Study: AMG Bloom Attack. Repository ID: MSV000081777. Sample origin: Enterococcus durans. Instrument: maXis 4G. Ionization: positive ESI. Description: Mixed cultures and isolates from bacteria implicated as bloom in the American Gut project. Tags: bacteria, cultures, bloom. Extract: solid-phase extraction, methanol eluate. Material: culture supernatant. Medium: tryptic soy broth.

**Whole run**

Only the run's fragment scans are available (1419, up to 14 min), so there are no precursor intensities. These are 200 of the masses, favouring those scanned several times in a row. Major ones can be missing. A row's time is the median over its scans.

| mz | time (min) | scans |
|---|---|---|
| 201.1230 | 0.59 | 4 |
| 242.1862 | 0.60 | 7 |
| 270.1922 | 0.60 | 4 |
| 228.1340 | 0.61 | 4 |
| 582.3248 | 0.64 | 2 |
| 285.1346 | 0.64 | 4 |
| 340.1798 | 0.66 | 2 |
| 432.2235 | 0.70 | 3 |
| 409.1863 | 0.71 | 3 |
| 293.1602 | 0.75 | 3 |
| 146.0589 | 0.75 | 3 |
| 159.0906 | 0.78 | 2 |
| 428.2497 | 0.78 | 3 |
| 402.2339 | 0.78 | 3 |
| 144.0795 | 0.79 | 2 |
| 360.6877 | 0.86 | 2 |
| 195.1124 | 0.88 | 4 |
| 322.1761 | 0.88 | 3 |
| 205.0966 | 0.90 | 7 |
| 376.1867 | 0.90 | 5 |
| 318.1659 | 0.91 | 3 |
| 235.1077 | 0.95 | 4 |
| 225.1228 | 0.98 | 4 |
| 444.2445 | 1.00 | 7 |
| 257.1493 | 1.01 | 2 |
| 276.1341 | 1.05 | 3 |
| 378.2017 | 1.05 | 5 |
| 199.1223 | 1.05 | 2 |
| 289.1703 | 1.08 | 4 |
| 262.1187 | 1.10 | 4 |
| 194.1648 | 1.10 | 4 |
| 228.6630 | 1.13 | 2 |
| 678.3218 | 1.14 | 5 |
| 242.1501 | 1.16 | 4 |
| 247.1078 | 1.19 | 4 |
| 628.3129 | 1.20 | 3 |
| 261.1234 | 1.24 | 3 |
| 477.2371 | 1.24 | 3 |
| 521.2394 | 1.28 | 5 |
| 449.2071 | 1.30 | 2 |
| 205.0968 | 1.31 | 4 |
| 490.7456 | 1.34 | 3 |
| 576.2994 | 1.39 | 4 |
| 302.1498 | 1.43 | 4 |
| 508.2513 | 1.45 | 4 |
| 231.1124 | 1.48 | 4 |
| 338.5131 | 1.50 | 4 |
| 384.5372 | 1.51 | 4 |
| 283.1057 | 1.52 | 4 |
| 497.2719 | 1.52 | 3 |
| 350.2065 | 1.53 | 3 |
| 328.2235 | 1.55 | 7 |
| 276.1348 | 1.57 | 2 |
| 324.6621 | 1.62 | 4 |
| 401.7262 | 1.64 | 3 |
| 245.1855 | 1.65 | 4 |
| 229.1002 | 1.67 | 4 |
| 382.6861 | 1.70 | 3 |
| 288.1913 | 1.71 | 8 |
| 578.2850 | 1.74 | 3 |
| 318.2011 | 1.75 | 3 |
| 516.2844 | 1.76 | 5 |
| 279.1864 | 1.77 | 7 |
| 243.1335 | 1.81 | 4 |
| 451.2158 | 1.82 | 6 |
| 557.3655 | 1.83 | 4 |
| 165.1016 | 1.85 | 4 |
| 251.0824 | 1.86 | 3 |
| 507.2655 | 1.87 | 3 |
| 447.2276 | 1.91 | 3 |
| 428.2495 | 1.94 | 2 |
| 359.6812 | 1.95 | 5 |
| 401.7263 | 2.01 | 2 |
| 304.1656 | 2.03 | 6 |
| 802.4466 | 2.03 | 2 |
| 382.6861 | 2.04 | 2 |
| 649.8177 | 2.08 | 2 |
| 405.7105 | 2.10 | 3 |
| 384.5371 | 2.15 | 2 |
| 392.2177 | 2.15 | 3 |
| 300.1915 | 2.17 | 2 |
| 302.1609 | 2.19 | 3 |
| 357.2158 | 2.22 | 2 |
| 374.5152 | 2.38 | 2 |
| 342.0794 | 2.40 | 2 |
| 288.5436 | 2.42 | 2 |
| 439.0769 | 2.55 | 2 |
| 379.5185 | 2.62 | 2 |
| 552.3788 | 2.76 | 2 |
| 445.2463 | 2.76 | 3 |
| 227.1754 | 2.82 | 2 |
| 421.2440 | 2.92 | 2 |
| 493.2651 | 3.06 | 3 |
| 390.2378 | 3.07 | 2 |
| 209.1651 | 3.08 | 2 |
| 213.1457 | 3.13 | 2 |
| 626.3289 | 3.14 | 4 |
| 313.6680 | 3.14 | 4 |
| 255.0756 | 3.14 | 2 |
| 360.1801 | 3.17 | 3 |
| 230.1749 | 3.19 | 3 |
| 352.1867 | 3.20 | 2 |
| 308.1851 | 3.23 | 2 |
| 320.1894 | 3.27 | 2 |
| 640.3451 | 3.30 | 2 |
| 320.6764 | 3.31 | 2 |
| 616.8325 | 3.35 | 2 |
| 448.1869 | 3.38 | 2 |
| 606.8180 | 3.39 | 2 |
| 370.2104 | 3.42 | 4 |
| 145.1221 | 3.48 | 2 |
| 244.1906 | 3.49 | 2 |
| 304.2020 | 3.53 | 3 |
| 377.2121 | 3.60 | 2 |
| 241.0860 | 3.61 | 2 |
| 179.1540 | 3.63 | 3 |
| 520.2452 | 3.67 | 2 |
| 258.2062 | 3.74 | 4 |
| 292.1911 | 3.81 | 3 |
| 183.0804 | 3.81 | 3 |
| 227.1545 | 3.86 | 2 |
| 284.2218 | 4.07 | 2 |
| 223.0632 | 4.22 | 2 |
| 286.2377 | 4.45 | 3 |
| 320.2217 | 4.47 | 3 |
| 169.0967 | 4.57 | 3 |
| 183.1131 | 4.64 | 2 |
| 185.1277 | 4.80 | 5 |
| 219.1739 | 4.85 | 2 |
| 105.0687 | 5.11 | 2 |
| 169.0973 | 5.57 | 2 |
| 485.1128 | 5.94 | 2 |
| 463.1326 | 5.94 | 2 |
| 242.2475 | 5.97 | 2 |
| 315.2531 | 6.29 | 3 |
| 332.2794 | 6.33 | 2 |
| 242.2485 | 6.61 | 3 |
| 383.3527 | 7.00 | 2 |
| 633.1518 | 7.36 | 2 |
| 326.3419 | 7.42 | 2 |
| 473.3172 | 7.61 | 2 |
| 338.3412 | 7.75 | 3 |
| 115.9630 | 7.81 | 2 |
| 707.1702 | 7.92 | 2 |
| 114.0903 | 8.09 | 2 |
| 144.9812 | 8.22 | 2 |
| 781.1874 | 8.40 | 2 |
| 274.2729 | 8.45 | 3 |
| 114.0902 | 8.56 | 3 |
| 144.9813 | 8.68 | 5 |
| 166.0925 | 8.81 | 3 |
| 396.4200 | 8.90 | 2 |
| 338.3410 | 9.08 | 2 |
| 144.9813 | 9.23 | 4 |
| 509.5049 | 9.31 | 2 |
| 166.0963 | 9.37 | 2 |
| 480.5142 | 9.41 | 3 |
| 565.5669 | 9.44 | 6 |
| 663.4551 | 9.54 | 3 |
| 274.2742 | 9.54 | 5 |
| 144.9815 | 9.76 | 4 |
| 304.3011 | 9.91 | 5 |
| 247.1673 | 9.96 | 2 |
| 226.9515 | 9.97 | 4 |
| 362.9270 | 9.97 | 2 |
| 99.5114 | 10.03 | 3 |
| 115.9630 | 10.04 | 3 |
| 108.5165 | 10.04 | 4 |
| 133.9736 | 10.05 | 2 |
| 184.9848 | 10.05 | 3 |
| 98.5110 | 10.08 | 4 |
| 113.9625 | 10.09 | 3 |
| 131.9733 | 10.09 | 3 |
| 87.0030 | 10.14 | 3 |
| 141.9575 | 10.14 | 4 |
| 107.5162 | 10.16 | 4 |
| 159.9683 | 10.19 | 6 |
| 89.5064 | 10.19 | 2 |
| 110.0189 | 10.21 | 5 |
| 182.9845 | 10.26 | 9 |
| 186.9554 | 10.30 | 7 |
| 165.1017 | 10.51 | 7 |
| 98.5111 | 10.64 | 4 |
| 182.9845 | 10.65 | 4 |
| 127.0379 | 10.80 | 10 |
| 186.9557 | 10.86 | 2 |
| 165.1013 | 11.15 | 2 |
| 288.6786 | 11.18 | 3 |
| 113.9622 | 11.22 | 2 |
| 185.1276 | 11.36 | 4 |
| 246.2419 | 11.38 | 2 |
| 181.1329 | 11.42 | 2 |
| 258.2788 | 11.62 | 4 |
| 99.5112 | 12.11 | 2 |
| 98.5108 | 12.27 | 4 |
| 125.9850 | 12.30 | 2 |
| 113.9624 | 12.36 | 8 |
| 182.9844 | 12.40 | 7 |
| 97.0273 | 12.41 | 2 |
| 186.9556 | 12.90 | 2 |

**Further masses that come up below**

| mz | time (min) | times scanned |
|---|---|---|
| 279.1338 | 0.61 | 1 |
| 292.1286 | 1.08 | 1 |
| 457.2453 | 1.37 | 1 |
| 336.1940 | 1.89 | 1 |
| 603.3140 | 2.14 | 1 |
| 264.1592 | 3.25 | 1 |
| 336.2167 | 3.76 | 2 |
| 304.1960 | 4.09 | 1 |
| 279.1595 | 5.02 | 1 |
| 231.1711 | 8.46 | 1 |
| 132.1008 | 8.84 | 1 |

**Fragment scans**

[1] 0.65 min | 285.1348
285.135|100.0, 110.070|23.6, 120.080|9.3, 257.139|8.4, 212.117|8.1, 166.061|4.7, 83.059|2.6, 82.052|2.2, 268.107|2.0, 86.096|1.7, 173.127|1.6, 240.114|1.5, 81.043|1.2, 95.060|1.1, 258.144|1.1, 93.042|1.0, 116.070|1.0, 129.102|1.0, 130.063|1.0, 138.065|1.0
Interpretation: Likely CYCLO(-HIS-PHE), O=C1NC(Cc2cnc[nH]2)C(=O)NC1Cc1ccccc1 or a close isomer (C15H16N4O2, [M+H]+). (p = 0.70). Likely class: Carboxylic acids and derivatives.
Peak assignments: 285.135 C15H17N4O2+ (precursor); 268.107 C15H14N3O2+ (loss of NH3); 257.139 C14H17N4O+ (loss of CO); 240.114 C14H14N3O+ (loss of CH3NO); 212.117 C13H14N3+ (loss of C2H3NO2); 166.061 C7H8N3O2+ (loss of C8H9N); 138.065 C6H8N3O+ (loss of C9H9NO); 120.080 C8H10N+ (loss of C7H7N3O2); 116.070 C5H10NO2+ (loss of C10H7N3); 110.070 C5H8N3+ (loss of C10H9NO2); 95.060 C5H7N2+ (loss of C10H10N2O2); 86.096 C5H12N+ (loss of C10H5N3O2); 83.059 C4H7N2+; 81.043 C4H5N2+

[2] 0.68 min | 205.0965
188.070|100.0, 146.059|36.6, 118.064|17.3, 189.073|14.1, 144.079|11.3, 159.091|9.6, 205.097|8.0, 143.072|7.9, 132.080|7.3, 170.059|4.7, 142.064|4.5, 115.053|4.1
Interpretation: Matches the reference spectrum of Tryptophan. Formula C11H12N2O2, ion [M+H]+, structure NC(Cc1c[nH]c2ccccc12)C(=O)O. Ambiguous: O=C(O)CNCc1c[nH]c2ccccc12 fits too. (Organoheterocyclic compounds / Indoles and derivatives).
Peak assignments: 205.097 C11H13N2O2+ (precursor); 188.070 C11H10NO2+ (loss of NH3); 170.059 C11H8NO+ (loss of H2O + NH3); 159.091 C10H11N2+ (loss of CH2O2); 146.059 C9H8NO+ (loss of C2H5NO); 144.079 C10H10N+ (loss of CH3NO2); 142.064 C10H8N+ (loss of CH5NO2); 132.080 C9H10N+ (loss of C2H3NO2); 118.064 C8H8N+ (loss of C3H5NO2); 115.053 C9H7+ (loss of C2H6N2O2)

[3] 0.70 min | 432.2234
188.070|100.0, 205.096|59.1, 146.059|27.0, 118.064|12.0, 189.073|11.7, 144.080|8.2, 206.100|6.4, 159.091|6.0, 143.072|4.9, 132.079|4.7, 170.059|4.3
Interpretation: Tentatively CC(C)CC(NC(=O)C(N)CC(N)=O)C(=O)NC(Cc1c[nH]c2ccccc12)C(=O)O or a related isomer (C21H29N5O5, [M+H]+). (p = 0.52). Likely class: Polypeptides.
Possible structures for C21H29N5O5 [M+H]+ (probability): CC(C)CC(NC(=O)C(N)CC(N)=O)C(=O)NC(Cc1c[nH]c2ccccc12)C(=O)O 0.23; CCC(C)C(NC(=O)C(N)CC(N)=O)C(=O)NC(Cc1c[nH]c2ccccc12)C(=O)O 0.07; other 0.70
Peak assignments: 205.096 C11H13N2O2+; 188.070 C11H10NO2+; 170.059 C11H8NO+; 159.091 C10H11N2+; 146.059 C9H8NO+; 144.080 C10H10N+; 132.079 C9H10N+; 118.064 C8H8N+

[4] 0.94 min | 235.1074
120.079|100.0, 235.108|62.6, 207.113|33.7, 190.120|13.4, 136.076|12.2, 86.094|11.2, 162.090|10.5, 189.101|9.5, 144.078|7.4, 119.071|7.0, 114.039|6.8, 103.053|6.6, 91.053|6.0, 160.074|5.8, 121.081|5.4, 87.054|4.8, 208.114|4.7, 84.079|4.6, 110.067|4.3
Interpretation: Likely CYCLO(-PHE-SER), O=C1NC(Cc2ccccc2)C(=O)NC1CO or a close isomer (C12H14N2O3, [M+H]+). (p = 0.71). Likely class: Carboxylic acids and derivatives.
Peak assignments: 235.108 C12H15N2O3+ (precursor); 207.113 C11H15N2O2+ (loss of CO); 189.101 C11H13N2O+ (loss of CH2O2); 162.090 C10H12NO+ (loss of C2H3NO2); 160.074 C10H10NO+ (loss of C2H5NO2); 144.078 C10H10N+ (loss of C2H5NO3); 136.076 C8H10NO+ (loss of C4H5NO2); 120.079 C8H10N+ (loss of C4H5NO3); 119.071 C5H11O3+ (loss of C7H4N2); 103.053 C8H7+ (loss of C4H8N2O3); 91.053 C7H7+ (loss of C5H8N2O3); 87.054 C3H7N2O+ (loss of C9H8O2); 84.079 C5H10N+ (loss of C7H5NO3)

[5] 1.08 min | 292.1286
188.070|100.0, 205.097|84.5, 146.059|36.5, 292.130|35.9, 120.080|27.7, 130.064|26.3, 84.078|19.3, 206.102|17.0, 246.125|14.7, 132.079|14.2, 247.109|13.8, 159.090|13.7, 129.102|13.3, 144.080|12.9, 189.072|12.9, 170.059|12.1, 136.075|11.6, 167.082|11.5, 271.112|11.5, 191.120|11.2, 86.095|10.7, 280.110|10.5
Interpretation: Likely NC(CO)C(=O)NC(Cc1c[nH]c2ccccc12)C(=O)O or a close isomer (C14H17N3O4, [M+H]+). (p = 0.71). Likely class: Carboxylic acids and derivatives.
Peak assignments: 292.130 C14H18N3O4+ (precursor); 205.097 C11H13N2O2+ (loss of C3H5NO2); 188.070 C11H10NO2+ (loss of C3H8N2O2); 170.059 C11H8NO+ (loss of C3H10N2O3); 167.082 C8H11N2O2+ (loss of C6H7NO2); 159.090 C10H11N2+ (loss of C4H7NO4); 146.059 C9H8NO+ (loss of C5H10N2O3); 144.080 C10H10N+ (loss of C4H8N2O4); 136.075 C8H10NO+ (loss of C6H8N2O3); 132.079 C9H10N+ (loss of C5H8N2O4); 130.064 C9H8N+ (loss of C5H10N2O4); 129.102 C6H13N2O+ (loss of C8H5NO3); 120.080 C8H10N+ (loss of C6H8N2O4); 86.095 C5H12N+

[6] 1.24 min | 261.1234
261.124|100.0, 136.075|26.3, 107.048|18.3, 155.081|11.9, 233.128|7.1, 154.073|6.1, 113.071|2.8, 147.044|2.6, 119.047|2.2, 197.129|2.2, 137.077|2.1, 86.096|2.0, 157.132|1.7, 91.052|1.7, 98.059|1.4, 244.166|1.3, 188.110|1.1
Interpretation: Tentative: cyclo(tyrosyl-prolyl) (C14H16N2O3, [M+H]+), O=C1C(Cc2ccc(O)cc2)N=C(O)C2CCCN12, or a close isomer. (Carboxylic acids and derivatives).
Peak assignments: 261.124 C14H17N2O3+ (precursor); 233.128 C13H17N2O2+ (loss of CO); 155.081 C7H11N2O2+ (loss of C7H6O); 147.044 C9H7O2+ (loss of C5H10N2O); 136.075 C8H10NO+ (loss of C6H7NO2); 119.047 C8H7O+ (loss of C6H10N2O2); 113.071 C5H9N2O+ (loss of C9H8O2); 107.048 C7H7O+ (loss of C7H10N2O2); 98.059 C5H8NO+ (loss of C9H9NO2); 91.052 C7H7+ (loss of C7H10N2O3)

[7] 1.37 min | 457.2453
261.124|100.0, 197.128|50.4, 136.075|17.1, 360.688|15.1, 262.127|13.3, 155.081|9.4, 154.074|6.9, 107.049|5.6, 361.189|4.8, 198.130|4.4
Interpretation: Tentatively Mabetailiamide, CC(C)C1NC(=O)C2CCCN2C(=O)C(Cc2ccc(O)cc2)NC(=O)C2CCCN2C1=O or a related isomer (C24H32N4O5, [M+H]+). (p = 0.59). Likely class: Carboxylic acids and derivatives.
Peak assignments: 361.189 C23H25N2O2+; 197.128 C10H17N2O2+; 155.081 C7H11N2O2+; 136.075 C8H10NO+; 107.049 C7H7O+

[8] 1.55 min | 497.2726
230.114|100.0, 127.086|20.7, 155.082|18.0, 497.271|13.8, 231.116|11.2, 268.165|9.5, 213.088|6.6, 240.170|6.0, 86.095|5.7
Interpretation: Tentatively CCC(C)C(NC(=O)C1CCCN1C(=O)CN)C(=O)N1CCCC1C(=O)NC(CC(N)=O)C(=O)O or a related isomer (C22H36N6O7, [M+H]+). (p = 0.52). Likely class: Polypeptides.
Peak assignments: 497.271 C22H37N6O7+ (precursor); 268.165 C13H22N3O3+; 240.170 C12H22N3O2+; 155.082 C7H11N2O2+; 127.086 C6H11N2O+; 86.095 C5H12N+

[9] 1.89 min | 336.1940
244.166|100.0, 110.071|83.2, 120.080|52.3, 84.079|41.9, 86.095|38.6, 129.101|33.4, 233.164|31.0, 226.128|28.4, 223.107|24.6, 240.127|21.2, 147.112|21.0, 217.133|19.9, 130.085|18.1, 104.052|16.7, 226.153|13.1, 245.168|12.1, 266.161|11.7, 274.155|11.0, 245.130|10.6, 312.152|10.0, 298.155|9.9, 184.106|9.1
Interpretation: Tentatively Leu-Phe-Gly, CC(C)CC(N)C(=O)NC(Cc1ccccc1)C(=O)NCC(=O)O or a related isomer (C17H25N3O4, [M+H]+). (p = 0.51). Likely class: Polypeptides. This scan alone may not settle the call.
Possible structures for C17H25N3O4 [M+H]+ (probability): Leu-Phe-Gly, CC(C)CC(N)C(=O)NC(Cc1ccccc1)C(=O)NCC(=O)O 0.31; Ile-Phe-Gly, CCC(C)C(N)C(=O)NC(Cc1ccccc1)C(=O)NCC(=O)O 0.05; other 0.64
Peak assignments: 274.155 C15H20N3O2+ (loss of C2H6O2); 233.164 C14H21N2O+ (loss of C3H5NO3); 226.153 C11H20N3O2+ (loss of C6H6O2); 223.107 C11H15N2O3+ (loss of C6H11NO); 217.133 C13H17N2O+ (loss of C4H9NO3); 184.106 C8H14N3O2+ (loss of C9H12O2); 147.112 C6H15N2O2+ (loss of C11H11NO2); 130.085 C6H12NO2+; 129.101 C6H13N2O+; 120.080 C8H10N+; 110.071 C5H8N3+; 86.095 C5H12N+; 84.079 C5H10N+

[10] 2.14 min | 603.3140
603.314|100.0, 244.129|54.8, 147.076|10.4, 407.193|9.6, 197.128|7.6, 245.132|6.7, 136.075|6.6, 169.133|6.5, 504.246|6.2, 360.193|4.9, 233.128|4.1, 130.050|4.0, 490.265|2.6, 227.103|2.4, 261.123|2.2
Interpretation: Likely CC(C)C(N)C(=O)N1CCCC1C(=O)NC(Cc1ccc(O)cc1)C(=O)N1CCCC1C(=O)NC(CCC(N)=O)C(=O)O or a close isomer (C29H42N6O8, [M+H]+). (p = 0.77). Likely class: Polypeptides.
Peak assignments: 603.314 C29H43N6O8+ (precursor); 490.265 C24H36N5O6+ (loss of C5H7NO2); 261.123 C14H17N2O3+; 244.129 C10H18N3O4+; 233.128 C13H17N2O2+; 197.128 C10H17N2O2+; 169.133 C9H17N2O+; 147.076 C5H11N2O3+; 136.075 C8H10NO+; 130.050 C5H8NO3+

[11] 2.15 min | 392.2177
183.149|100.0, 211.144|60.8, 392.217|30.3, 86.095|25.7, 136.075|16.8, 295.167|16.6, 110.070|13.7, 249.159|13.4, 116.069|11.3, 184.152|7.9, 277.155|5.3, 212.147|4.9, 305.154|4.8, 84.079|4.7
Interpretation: Tentatively Pro-Leu-Tyr, CC(C)CC(NC(=O)C1CCCN1)C(=O)NC(Cc1ccc(O)cc1)C(=O)O or a related isomer (C20H29N3O5, [M+H]+). (p = 0.51).
Possible structures for C20H29N3O5 [M+H]+ (probability): Pro-Leu-Tyr, CC(C)CC(NC(=O)C1CCCN1)C(=O)NC(Cc1ccc(O)cc1)C(=O)O 0.14; Pro-Ile-Tyr, CCC(C)C(NC(=O)C1CCCN1)C(=O)NC(Cc1ccc(O)cc1)C(=O)O 0.07; other 0.79
Peak assignments: 392.217 C20H30N3O5+ (precursor); 249.159 C14H21N2O2+ (loss of C6H9NO3); 211.144 C11H19N2O2+ (loss of C9H11NO3); 183.149 C10H19N2O+; 136.075 C8H10NO+; 116.069 C5H10NO2+; 110.070 C5H8N3+; 86.095 C5H12N+; 84.079 C5H10N+

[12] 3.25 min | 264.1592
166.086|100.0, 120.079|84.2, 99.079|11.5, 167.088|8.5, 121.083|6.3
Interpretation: Phe-C6:0, C15H21NO3, [M+H]+, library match (level 2). SMILES CCCCCC(=O)NC(Cc1ccccc1)C(=O)O.
Peak assignments: 166.086 C9H12NO2+ (loss of C6H10O); 120.079 C8H10N+ phenylalanine immonium; 99.079 C6H11O+ (loss of C9H11NO2)

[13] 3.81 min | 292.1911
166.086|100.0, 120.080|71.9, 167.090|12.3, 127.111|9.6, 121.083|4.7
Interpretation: C17H25NO3, seen as [M+H]+. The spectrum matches Phe-C8:0, CCCCCCCC(=O)NC(Cc1ccccc1)C(=O)O (MSI level 2).
Peak assignments: 166.086 C9H12NO2+ (loss of C8H14O); 127.111 C8H15O+ (loss of C9H11NO2); 120.080 C8H10N+ phenylalanine immonium

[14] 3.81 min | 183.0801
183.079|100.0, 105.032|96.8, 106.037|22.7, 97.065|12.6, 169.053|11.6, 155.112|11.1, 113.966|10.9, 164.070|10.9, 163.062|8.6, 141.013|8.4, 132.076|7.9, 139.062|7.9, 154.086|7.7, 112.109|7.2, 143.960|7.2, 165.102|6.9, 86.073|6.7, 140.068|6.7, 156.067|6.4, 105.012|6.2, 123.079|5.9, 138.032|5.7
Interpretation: Tentatively Benzophenone, O=C(c1ccccc1)c1ccccc1 or a related isomer (C13H10O, [M+H]+). (p = 0.60). Likely class: Benzene and substituted derivatives.
Possible structures for C13H10O [M+H]+ (probability): Benzophenone, O=C(c1ccccc1)c1ccccc1 0.39; other 0.61
Peak assignments: 183.079 C13H11O+ (precursor); 105.032 C7H5O+ (loss of C6H6)

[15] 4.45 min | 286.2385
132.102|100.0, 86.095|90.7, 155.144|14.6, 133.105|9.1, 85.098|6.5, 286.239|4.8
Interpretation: Tentatively 2-(decanoylamino)hexanoic acid, CCCCCCCCCC(=O)NC(CCCC)C(=O)O or a related isomer (C16H31NO3, [M+H]+). (p = 0.51). Likely class: Carboxylic acids and derivatives.
Peak assignments: 286.239 C16H32NO3+ (precursor); 155.144 C10H19O+ (loss of C6H13NO2); 132.102 C6H14NO2+ (loss of C10H18O); 86.095 C5H12N+

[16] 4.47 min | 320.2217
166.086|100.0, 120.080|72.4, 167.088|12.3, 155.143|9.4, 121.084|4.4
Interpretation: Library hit: Phe-C10:0; C19H29NO3; [M+H]+; CCCCCCCCCC(=O)NC(Cc1ccccc1)C(=O)O. Isomers are not excluded.
Peak assignments: 166.086 C9H12NO2+ (loss of C10H18O); 155.143 C10H19O+ (loss of C9H11NO2); 120.080 C8H10N+ phenylalanine immonium

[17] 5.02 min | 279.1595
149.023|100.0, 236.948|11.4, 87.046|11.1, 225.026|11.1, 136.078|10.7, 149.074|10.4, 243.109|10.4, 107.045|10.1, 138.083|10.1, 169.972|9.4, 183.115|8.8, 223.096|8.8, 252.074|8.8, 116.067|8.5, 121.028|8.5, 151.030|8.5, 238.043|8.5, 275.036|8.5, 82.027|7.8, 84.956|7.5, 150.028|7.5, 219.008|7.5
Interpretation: Tentatively Dibutyl phthalate, CCCCOC(=O)c1ccccc1C(=O)OCCCC or a related isomer (C16H22O4, [M+H]+). (p = 0.56). Likely class: Benzene and substituted derivatives.
Peak assignments: 223.096 C12H15O4+ (loss of C4H8); 183.115 C14H15+; 149.023 C8H5O3+ (loss of C8H18O); 121.028 C7H5O2+ (loss of C9H18O2)

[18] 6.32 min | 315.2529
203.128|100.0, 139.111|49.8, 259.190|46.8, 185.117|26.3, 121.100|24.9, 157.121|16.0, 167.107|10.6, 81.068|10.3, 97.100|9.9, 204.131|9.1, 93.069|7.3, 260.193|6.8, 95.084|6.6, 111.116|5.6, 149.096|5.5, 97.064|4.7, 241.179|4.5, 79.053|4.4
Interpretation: [M+H]+ of Dibutyl sebacate (C18H34O4); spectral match. CCCCOC(=O)CCCCCCCCC(=O)OCCCC. (Lipids and lipid-like molecules / Fatty Acyls).
Peak assignments: 259.190 C14H27O4+ (loss of C4H8); 203.128 C10H19O4+ (loss of C8H16); 185.117 C10H17O3+ (loss of C8H18O); 167.107 C10H15O2+; 157.121 C9H17O2+ (loss of C9H18O2); 149.096 C10H13O+; 139.111 C9H15O+ (loss of C9H20O3); 121.100 C9H13+; 111.116 C8H15+; 97.100 C7H13+; 97.064 C6H9O+; 93.069 C7H9+; 81.068 C6H9+

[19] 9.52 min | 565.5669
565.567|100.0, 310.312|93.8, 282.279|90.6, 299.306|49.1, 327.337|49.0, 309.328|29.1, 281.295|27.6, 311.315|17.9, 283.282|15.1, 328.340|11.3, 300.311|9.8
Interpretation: Likely N-[2-(hexadecanoylamino)ethyl]octadecanamide, CCCCCCCCCCCCCCCCCC(=O)NCCNC(=O)CCCCCCCCCCCCCCC or a close isomer (C36H72N2O2, [M+H]+). (p = 0.73). Likely class: Fatty Acyls.
Peak assignments: 565.567 C36H73N2O2+ (precursor); 327.337 C20H43N2O+; 310.312 C20H40NO+; 309.328 C20H41N2+; 299.306 C18H39N2O+; 282.279 C18H36NO+; 281.295 C18H37N2+

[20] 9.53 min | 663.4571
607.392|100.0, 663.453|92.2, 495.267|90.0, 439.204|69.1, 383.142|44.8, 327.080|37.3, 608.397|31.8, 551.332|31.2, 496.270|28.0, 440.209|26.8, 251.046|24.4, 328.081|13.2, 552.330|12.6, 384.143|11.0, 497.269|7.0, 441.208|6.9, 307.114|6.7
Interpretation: Level 2: Tris(2,4-di-tert-butylphenyl)phosphate | C42H63O4P | [M+H]+ | CC(C)(C)c1ccc(OP(=O)(Oc2ccc(C(C)(C)C)cc2C(C)(C)C)Oc2ccc(C(C)(C)C)cc2C(C)(C)C)c(C(C)(C)C)c1. Class: Organic acids and derivatives / Organic phosphoric acids and derivatives.
Peak assignments: 663.453 C42H64O4P+ (precursor); 607.392 C38H56O4P+ (loss of C4H8); 495.267 C30H40O4P+ (loss of C12H24); 439.204 C26H32O4P+; 383.142 C22H24O4P+

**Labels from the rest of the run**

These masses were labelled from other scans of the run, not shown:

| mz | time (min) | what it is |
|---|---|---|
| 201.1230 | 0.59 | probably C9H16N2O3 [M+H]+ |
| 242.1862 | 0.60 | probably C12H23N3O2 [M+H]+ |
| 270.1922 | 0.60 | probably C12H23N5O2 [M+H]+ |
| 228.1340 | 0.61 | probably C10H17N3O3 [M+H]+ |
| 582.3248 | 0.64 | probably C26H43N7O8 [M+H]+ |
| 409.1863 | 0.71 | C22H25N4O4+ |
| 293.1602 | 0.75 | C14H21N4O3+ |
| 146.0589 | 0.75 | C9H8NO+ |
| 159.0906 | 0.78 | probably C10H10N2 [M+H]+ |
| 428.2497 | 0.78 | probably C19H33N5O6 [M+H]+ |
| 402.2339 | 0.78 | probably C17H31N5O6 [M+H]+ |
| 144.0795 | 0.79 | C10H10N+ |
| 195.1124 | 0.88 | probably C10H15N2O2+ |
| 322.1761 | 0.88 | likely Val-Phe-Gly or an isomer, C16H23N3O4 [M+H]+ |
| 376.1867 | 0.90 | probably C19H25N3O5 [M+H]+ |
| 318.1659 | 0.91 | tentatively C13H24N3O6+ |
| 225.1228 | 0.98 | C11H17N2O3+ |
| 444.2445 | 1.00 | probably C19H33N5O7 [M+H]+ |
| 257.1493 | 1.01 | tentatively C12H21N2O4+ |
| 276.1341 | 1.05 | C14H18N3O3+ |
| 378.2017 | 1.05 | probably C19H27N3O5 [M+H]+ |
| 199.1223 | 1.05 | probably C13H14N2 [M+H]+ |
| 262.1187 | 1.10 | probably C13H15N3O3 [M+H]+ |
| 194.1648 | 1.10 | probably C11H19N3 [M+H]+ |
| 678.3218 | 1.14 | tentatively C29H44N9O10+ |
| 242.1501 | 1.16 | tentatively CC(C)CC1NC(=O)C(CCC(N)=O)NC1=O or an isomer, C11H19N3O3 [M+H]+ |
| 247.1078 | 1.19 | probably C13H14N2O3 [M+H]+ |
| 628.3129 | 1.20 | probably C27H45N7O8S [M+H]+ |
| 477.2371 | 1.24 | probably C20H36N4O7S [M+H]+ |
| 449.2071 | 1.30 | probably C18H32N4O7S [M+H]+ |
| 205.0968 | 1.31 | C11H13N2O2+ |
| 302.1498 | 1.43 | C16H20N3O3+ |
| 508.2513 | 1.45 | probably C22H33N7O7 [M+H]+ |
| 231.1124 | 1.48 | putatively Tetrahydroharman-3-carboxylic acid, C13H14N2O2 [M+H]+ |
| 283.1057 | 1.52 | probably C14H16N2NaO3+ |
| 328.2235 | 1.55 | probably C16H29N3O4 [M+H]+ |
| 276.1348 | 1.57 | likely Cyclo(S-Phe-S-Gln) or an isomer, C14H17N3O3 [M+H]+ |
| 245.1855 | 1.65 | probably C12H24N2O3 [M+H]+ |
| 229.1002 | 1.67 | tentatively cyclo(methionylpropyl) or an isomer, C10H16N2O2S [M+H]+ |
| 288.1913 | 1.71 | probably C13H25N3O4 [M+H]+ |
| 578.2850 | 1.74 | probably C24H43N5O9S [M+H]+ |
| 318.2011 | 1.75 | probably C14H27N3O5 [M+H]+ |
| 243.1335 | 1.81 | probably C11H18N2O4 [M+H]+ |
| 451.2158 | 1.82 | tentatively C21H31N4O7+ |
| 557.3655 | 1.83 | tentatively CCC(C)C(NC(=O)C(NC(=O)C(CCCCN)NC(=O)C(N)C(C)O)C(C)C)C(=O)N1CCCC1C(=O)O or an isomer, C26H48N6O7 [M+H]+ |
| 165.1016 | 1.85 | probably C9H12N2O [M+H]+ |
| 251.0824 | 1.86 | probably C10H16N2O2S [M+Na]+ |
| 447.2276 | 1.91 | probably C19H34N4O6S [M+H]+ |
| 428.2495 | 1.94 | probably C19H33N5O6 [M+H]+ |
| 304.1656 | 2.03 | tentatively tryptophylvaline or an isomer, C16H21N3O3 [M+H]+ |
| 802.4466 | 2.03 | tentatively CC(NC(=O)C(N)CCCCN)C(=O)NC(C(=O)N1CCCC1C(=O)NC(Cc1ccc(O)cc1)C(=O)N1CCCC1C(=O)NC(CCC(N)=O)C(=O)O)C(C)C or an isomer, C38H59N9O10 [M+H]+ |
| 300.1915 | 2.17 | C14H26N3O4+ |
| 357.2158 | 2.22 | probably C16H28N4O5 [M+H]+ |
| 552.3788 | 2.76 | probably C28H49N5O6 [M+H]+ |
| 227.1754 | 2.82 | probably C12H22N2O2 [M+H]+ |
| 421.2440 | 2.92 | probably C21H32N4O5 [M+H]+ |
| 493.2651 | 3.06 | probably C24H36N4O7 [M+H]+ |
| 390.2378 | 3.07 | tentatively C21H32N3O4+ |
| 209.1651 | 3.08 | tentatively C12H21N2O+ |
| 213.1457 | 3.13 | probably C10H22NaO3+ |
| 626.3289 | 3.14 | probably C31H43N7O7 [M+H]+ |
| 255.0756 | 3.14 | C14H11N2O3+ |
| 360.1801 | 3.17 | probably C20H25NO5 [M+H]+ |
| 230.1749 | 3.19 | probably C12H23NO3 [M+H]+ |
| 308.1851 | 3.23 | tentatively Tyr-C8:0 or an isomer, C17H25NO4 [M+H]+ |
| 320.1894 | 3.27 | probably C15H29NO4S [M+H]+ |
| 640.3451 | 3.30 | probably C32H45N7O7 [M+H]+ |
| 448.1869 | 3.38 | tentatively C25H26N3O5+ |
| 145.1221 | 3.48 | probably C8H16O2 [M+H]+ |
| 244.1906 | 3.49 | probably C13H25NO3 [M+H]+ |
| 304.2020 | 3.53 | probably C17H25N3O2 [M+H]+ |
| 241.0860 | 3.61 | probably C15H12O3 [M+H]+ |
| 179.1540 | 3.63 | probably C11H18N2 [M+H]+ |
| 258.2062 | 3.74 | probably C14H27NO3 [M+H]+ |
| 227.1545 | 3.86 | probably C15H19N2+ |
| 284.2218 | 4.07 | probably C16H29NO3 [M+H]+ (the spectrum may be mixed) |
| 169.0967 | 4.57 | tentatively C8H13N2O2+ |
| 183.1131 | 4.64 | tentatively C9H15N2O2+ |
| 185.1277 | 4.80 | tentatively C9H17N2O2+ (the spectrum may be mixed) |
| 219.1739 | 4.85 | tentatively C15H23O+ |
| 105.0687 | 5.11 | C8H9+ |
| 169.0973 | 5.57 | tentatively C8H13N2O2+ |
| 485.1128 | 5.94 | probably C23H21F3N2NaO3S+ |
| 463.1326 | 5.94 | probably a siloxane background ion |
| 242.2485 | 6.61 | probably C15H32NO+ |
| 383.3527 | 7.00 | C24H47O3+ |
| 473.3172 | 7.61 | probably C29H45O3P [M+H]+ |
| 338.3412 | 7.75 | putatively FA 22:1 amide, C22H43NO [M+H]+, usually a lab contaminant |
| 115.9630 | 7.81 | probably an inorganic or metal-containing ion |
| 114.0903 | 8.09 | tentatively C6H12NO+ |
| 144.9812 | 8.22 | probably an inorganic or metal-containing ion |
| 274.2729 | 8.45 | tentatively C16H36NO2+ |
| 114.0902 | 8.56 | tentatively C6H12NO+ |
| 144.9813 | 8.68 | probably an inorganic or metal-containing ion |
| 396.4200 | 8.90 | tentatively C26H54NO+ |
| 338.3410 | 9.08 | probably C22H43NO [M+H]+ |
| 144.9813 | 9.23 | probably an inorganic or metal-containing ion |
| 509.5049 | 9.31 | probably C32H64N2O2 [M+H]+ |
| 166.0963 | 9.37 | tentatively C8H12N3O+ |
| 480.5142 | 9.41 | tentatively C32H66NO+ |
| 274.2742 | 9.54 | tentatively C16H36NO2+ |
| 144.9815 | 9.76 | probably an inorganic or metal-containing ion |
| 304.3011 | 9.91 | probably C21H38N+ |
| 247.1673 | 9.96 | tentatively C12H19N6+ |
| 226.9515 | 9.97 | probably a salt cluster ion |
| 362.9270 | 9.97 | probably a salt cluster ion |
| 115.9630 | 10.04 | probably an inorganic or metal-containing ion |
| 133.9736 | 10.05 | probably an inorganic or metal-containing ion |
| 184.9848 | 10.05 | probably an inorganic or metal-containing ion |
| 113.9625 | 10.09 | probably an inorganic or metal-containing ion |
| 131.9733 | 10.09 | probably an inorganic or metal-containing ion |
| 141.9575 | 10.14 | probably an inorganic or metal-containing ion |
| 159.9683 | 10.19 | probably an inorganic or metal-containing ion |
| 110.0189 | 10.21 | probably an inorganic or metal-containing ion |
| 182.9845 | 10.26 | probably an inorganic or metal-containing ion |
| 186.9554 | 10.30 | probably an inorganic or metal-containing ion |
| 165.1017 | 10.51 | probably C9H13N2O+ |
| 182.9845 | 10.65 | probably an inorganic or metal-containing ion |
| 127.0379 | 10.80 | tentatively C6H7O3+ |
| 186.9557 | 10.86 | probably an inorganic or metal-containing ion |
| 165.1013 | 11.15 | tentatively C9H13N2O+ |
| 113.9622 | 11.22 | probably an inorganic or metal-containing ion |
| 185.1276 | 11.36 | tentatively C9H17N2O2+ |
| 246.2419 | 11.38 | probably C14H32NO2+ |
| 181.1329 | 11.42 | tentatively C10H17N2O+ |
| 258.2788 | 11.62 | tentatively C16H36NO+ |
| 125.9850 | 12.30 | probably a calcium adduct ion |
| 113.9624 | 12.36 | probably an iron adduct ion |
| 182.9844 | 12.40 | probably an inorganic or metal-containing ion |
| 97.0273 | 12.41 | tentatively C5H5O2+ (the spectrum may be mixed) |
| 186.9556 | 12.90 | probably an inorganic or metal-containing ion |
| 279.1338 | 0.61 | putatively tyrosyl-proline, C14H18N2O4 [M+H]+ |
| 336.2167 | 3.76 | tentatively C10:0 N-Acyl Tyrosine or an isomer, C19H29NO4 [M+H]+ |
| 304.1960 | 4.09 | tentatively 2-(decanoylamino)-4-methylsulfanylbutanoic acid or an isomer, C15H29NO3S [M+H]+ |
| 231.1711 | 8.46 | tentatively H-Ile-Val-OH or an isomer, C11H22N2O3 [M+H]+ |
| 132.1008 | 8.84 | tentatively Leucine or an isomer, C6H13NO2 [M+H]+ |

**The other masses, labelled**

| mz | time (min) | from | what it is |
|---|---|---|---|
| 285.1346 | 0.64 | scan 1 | likely CYCLO(-HIS-PHE) or an isomer, C15H16N4O2 [M+H]+ |
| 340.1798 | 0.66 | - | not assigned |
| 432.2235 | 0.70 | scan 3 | tentatively CC(C)CC(NC(=O)C(N)CC(N)=O)C(=O)NC(Cc1c[nH]c2ccccc12)C(=O)O or an isomer, C21H29N5O5 [M+H]+ |
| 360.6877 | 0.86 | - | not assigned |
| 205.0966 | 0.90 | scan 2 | putatively Tryptophan or an isomer, C11H12N2O2 [M+H]+ |
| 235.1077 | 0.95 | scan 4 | likely CYCLO(-PHE-SER) or an isomer, C12H14N2O3 [M+H]+ |
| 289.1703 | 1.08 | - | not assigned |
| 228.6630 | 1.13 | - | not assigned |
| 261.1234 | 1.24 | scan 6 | tentatively cyclo(tyrosyl-prolyl) or an isomer, C14H16N2O3 [M+H]+ |
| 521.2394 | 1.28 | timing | probably [2M+H]+ of the molecule that gives 261.1234 (tentatively cyclo(tyrosyl-prolyl) or an isomer) |
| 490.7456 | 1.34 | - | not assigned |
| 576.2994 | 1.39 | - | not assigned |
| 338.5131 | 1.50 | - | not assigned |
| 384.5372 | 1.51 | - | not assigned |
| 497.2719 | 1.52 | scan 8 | tentatively CCC(C)C(NC(=O)C1CCCN1C(=O)CN)C(=O)N1CCCC1C(=O)NC(CC(N)=O)C(=O)O or an isomer, C22H36N6O7 [M+H]+ |
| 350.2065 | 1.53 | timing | probably [M+Na]+ of the molecule that gives 328.2235 (C16H29N3O4) |
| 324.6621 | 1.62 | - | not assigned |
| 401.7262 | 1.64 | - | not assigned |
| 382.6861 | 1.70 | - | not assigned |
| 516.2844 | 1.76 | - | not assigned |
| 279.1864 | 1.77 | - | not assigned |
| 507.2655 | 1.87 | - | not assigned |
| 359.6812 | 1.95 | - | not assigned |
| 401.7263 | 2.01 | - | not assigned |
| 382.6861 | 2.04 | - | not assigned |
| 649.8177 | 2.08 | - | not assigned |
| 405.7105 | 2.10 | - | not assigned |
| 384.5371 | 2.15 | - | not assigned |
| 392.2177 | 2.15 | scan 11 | tentatively Pro-Leu-Tyr or an isomer, C20H29N3O5 [M+H]+ |
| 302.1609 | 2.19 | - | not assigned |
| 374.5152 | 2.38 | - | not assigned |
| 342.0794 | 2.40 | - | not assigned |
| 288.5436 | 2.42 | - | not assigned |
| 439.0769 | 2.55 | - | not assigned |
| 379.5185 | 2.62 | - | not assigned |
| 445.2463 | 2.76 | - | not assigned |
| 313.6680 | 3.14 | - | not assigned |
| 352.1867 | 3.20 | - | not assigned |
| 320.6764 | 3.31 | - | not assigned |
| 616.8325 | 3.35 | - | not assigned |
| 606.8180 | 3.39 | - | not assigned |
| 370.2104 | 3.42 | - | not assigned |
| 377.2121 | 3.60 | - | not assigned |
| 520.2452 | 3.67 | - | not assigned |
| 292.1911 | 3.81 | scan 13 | putatively Phe-C8:0, C17H25NO3 [M+H]+ |
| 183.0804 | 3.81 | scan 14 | tentatively Benzophenone or an isomer, C13H10O [M+H]+, usually a lab contaminant |
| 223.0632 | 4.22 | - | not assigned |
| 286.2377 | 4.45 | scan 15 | tentatively 2-(decanoylamino)hexanoic acid or an isomer, C16H31NO3 [M+H]+ |
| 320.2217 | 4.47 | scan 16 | putatively Phe-C10:0, C19H29NO3 [M+H]+ |
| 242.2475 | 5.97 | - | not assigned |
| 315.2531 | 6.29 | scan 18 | putatively Dibutyl sebacate, C18H34O4 [M+H]+, usually a lab contaminant |
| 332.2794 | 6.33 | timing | probably [M+NH4]+ of the molecule that gives 315.2531 (putatively Dibutyl sebacate), usually a lab contaminant |
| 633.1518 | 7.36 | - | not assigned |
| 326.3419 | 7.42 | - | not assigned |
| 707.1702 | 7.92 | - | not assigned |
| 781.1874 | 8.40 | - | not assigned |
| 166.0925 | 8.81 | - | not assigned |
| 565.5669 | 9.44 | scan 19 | likely N-[2-(hexadecanoylamino)ethyl]octadecanamide or an isomer, C36H72N2O2 [M+H]+, usually a lab contaminant |
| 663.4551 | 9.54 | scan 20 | putatively Tris(2,4-di-tert-butylphenyl)phosphate, C42H63O4P [M+H]+, usually a lab contaminant |
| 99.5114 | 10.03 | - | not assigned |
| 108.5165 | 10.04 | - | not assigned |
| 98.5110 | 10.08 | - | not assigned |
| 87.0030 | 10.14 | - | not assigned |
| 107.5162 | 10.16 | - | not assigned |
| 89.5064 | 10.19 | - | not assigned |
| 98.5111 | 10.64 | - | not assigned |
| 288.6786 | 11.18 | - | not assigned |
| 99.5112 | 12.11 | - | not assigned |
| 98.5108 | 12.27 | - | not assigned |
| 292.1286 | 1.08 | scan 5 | likely NC(CO)C(=O)NC(Cc1c[nH]c2ccccc12)C(=O)O or an isomer, C14H17N3O4 [M+H]+ |
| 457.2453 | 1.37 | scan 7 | tentatively Mabetailiamide or an isomer, C24H32N4O5 [M+H]+ |
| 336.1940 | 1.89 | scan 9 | tentatively Leu-Phe-Gly or an isomer, C17H25N3O4 [M+H]+ |
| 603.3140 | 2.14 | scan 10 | likely CC(C)C(N)C(=O)N1CCCC1C(=O)NC(Cc1ccc(O)cc1)C(=O)N1CCCC1C(=O)NC(CCC(N)=O)C(=O)O or an isomer, C29H42N6O8 [M+H]+ |
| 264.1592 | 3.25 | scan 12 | putatively Phe-C6:0, C15H21NO3 [M+H]+ |
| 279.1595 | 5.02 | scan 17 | tentatively Dibutyl phthalate or an isomer, C16H22O4 [M+H]+, usually a lab contaminant |

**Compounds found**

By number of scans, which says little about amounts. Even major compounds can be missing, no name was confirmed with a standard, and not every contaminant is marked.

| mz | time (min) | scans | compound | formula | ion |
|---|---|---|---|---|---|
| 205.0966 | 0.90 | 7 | putatively Tryptophan or an isomer | C11H12N2O2 | [M+H]+ |
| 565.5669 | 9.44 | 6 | likely N-[2-(hexadecanoylamino)ethyl]octadecanamide or an isomer, usually a lab contaminant | C36H72N2O2 | [M+H]+ |
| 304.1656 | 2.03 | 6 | tentatively tryptophylvaline or an isomer | C16H21N3O3 | [M+H]+ |
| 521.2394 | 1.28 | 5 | tentatively cyclo(tyrosyl-prolyl) or an isomer | C14H16N2O3 | probably [2M+H]+ |
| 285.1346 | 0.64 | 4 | likely CYCLO(-HIS-PHE) or an isomer | C15H16N4O2 | [M+H]+ |
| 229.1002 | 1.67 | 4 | tentatively cyclo(methionylpropyl) or an isomer | C10H16N2O2S | [M+H]+ |
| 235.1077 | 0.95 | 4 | likely CYCLO(-PHE-SER) or an isomer | C12H14N2O3 | [M+H]+ |
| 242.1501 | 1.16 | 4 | tentatively CC(C)CC1NC(=O)C(CCC(N)=O)NC1=O or an isomer | C11H19N3O3 | [M+H]+ |
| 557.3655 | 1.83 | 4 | tentatively CCC(C)C(NC(=O)C(NC(=O)C(CCCCN)NC(=O)C(N)C(C)O)C(C)C)C(=O)N1CCCC1C(=O)O or an isomer | C26H48N6O7 | [M+H]+ |
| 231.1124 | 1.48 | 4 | putatively Tetrahydroharman-3-carboxylic acid | C13H14N2O2 | [M+H]+ |
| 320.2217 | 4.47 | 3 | putatively Phe-C10:0 | C19H29NO3 | [M+H]+ |
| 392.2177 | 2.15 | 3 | tentatively Pro-Leu-Tyr or an isomer | C20H29N3O5 | [M+H]+ |
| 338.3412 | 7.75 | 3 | putatively FA 22:1 amide, usually a lab contaminant | C22H43NO | [M+H]+ |
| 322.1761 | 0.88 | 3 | likely Val-Phe-Gly or an isomer | C16H23N3O4 | [M+H]+ |
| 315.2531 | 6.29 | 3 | putatively Dibutyl sebacate, usually a lab contaminant | C18H34O4 | [M+H]+ |
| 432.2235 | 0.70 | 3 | tentatively CC(C)CC(NC(=O)C(N)CC(N)=O)C(=O)NC(Cc1c[nH]c2ccccc12)C(=O)O or an isomer | C21H29N5O5 | [M+H]+ |
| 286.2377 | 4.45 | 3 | tentatively 2-(decanoylamino)hexanoic acid or an isomer | C16H31NO3 | [M+H]+ |
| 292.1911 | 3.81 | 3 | putatively Phe-C8:0 | C17H25NO3 | [M+H]+ |
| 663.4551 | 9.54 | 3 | putatively Tris(2,4-di-tert-butylphenyl)phosphate, usually a lab contaminant | C42H63O4P | [M+H]+ |
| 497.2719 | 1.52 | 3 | tentatively CCC(C)C(NC(=O)C1CCCN1C(=O)CN)C(=O)N1CCCC1C(=O)NC(CC(N)=O)C(=O)O or an isomer | C22H36N6O7 | [M+H]+ |
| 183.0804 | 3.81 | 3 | tentatively Benzophenone or an isomer, usually a lab contaminant | C13H10O | [M+H]+ |
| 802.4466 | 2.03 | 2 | tentatively CC(NC(=O)C(N)CCCCN)C(=O)NC(C(=O)N1CCCC1C(=O)NC(Cc1ccc(O)cc1)C(=O)N1CCCC1C(=O)NC(CCC(N)=O)C(=O)O)C(C)C or an isomer | C38H59N9O10 | [M+H]+ |
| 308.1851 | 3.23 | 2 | tentatively Tyr-C8:0 or an isomer | C17H25NO4 | [M+H]+ |
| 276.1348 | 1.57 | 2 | likely Cyclo(S-Phe-S-Gln) or an isomer | C14H17N3O3 | [M+H]+ |
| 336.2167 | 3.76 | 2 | tentatively C10:0 N-Acyl Tyrosine or an isomer | C19H29NO4 | [M+H]+ |
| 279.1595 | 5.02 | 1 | tentatively Dibutyl phthalate or an isomer, usually a lab contaminant | C16H22O4 | [M+H]+ |
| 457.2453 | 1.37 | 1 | tentatively Mabetailiamide or an isomer | C24H32N4O5 | [M+H]+ |
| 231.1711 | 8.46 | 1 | tentatively H-Ile-Val-OH or an isomer | C11H22N2O3 | [M+H]+ |
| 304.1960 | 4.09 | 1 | tentatively 2-(decanoylamino)-4-methylsulfanylbutanoic acid or an isomer | C15H29NO3S | [M+H]+ |
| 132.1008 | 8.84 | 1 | tentatively Leucine or an isomer | C6H13NO2 | [M+H]+ |
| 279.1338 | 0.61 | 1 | putatively tyrosyl-proline | C14H18N2O4 | [M+H]+ |
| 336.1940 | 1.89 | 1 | tentatively Leu-Phe-Gly or an isomer | C17H25N3O4 | [M+H]+ |
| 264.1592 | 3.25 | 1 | putatively Phe-C6:0 | C15H21NO3 | [M+H]+ |
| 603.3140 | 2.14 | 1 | likely CC(C)C(N)C(=O)N1CCCC1C(=O)NC(Cc1ccc(O)cc1)C(=O)N1CCCC1C(=O)NC(CCC(N)=O)C(=O)O or an isomer | C29H42N6O8 | [M+H]+ |
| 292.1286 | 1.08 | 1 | likely NC(CO)C(=O)NC(Cc1c[nH]c2ccccc12)C(=O)O or an isomer | C14H17N3O4 | [M+H]+ |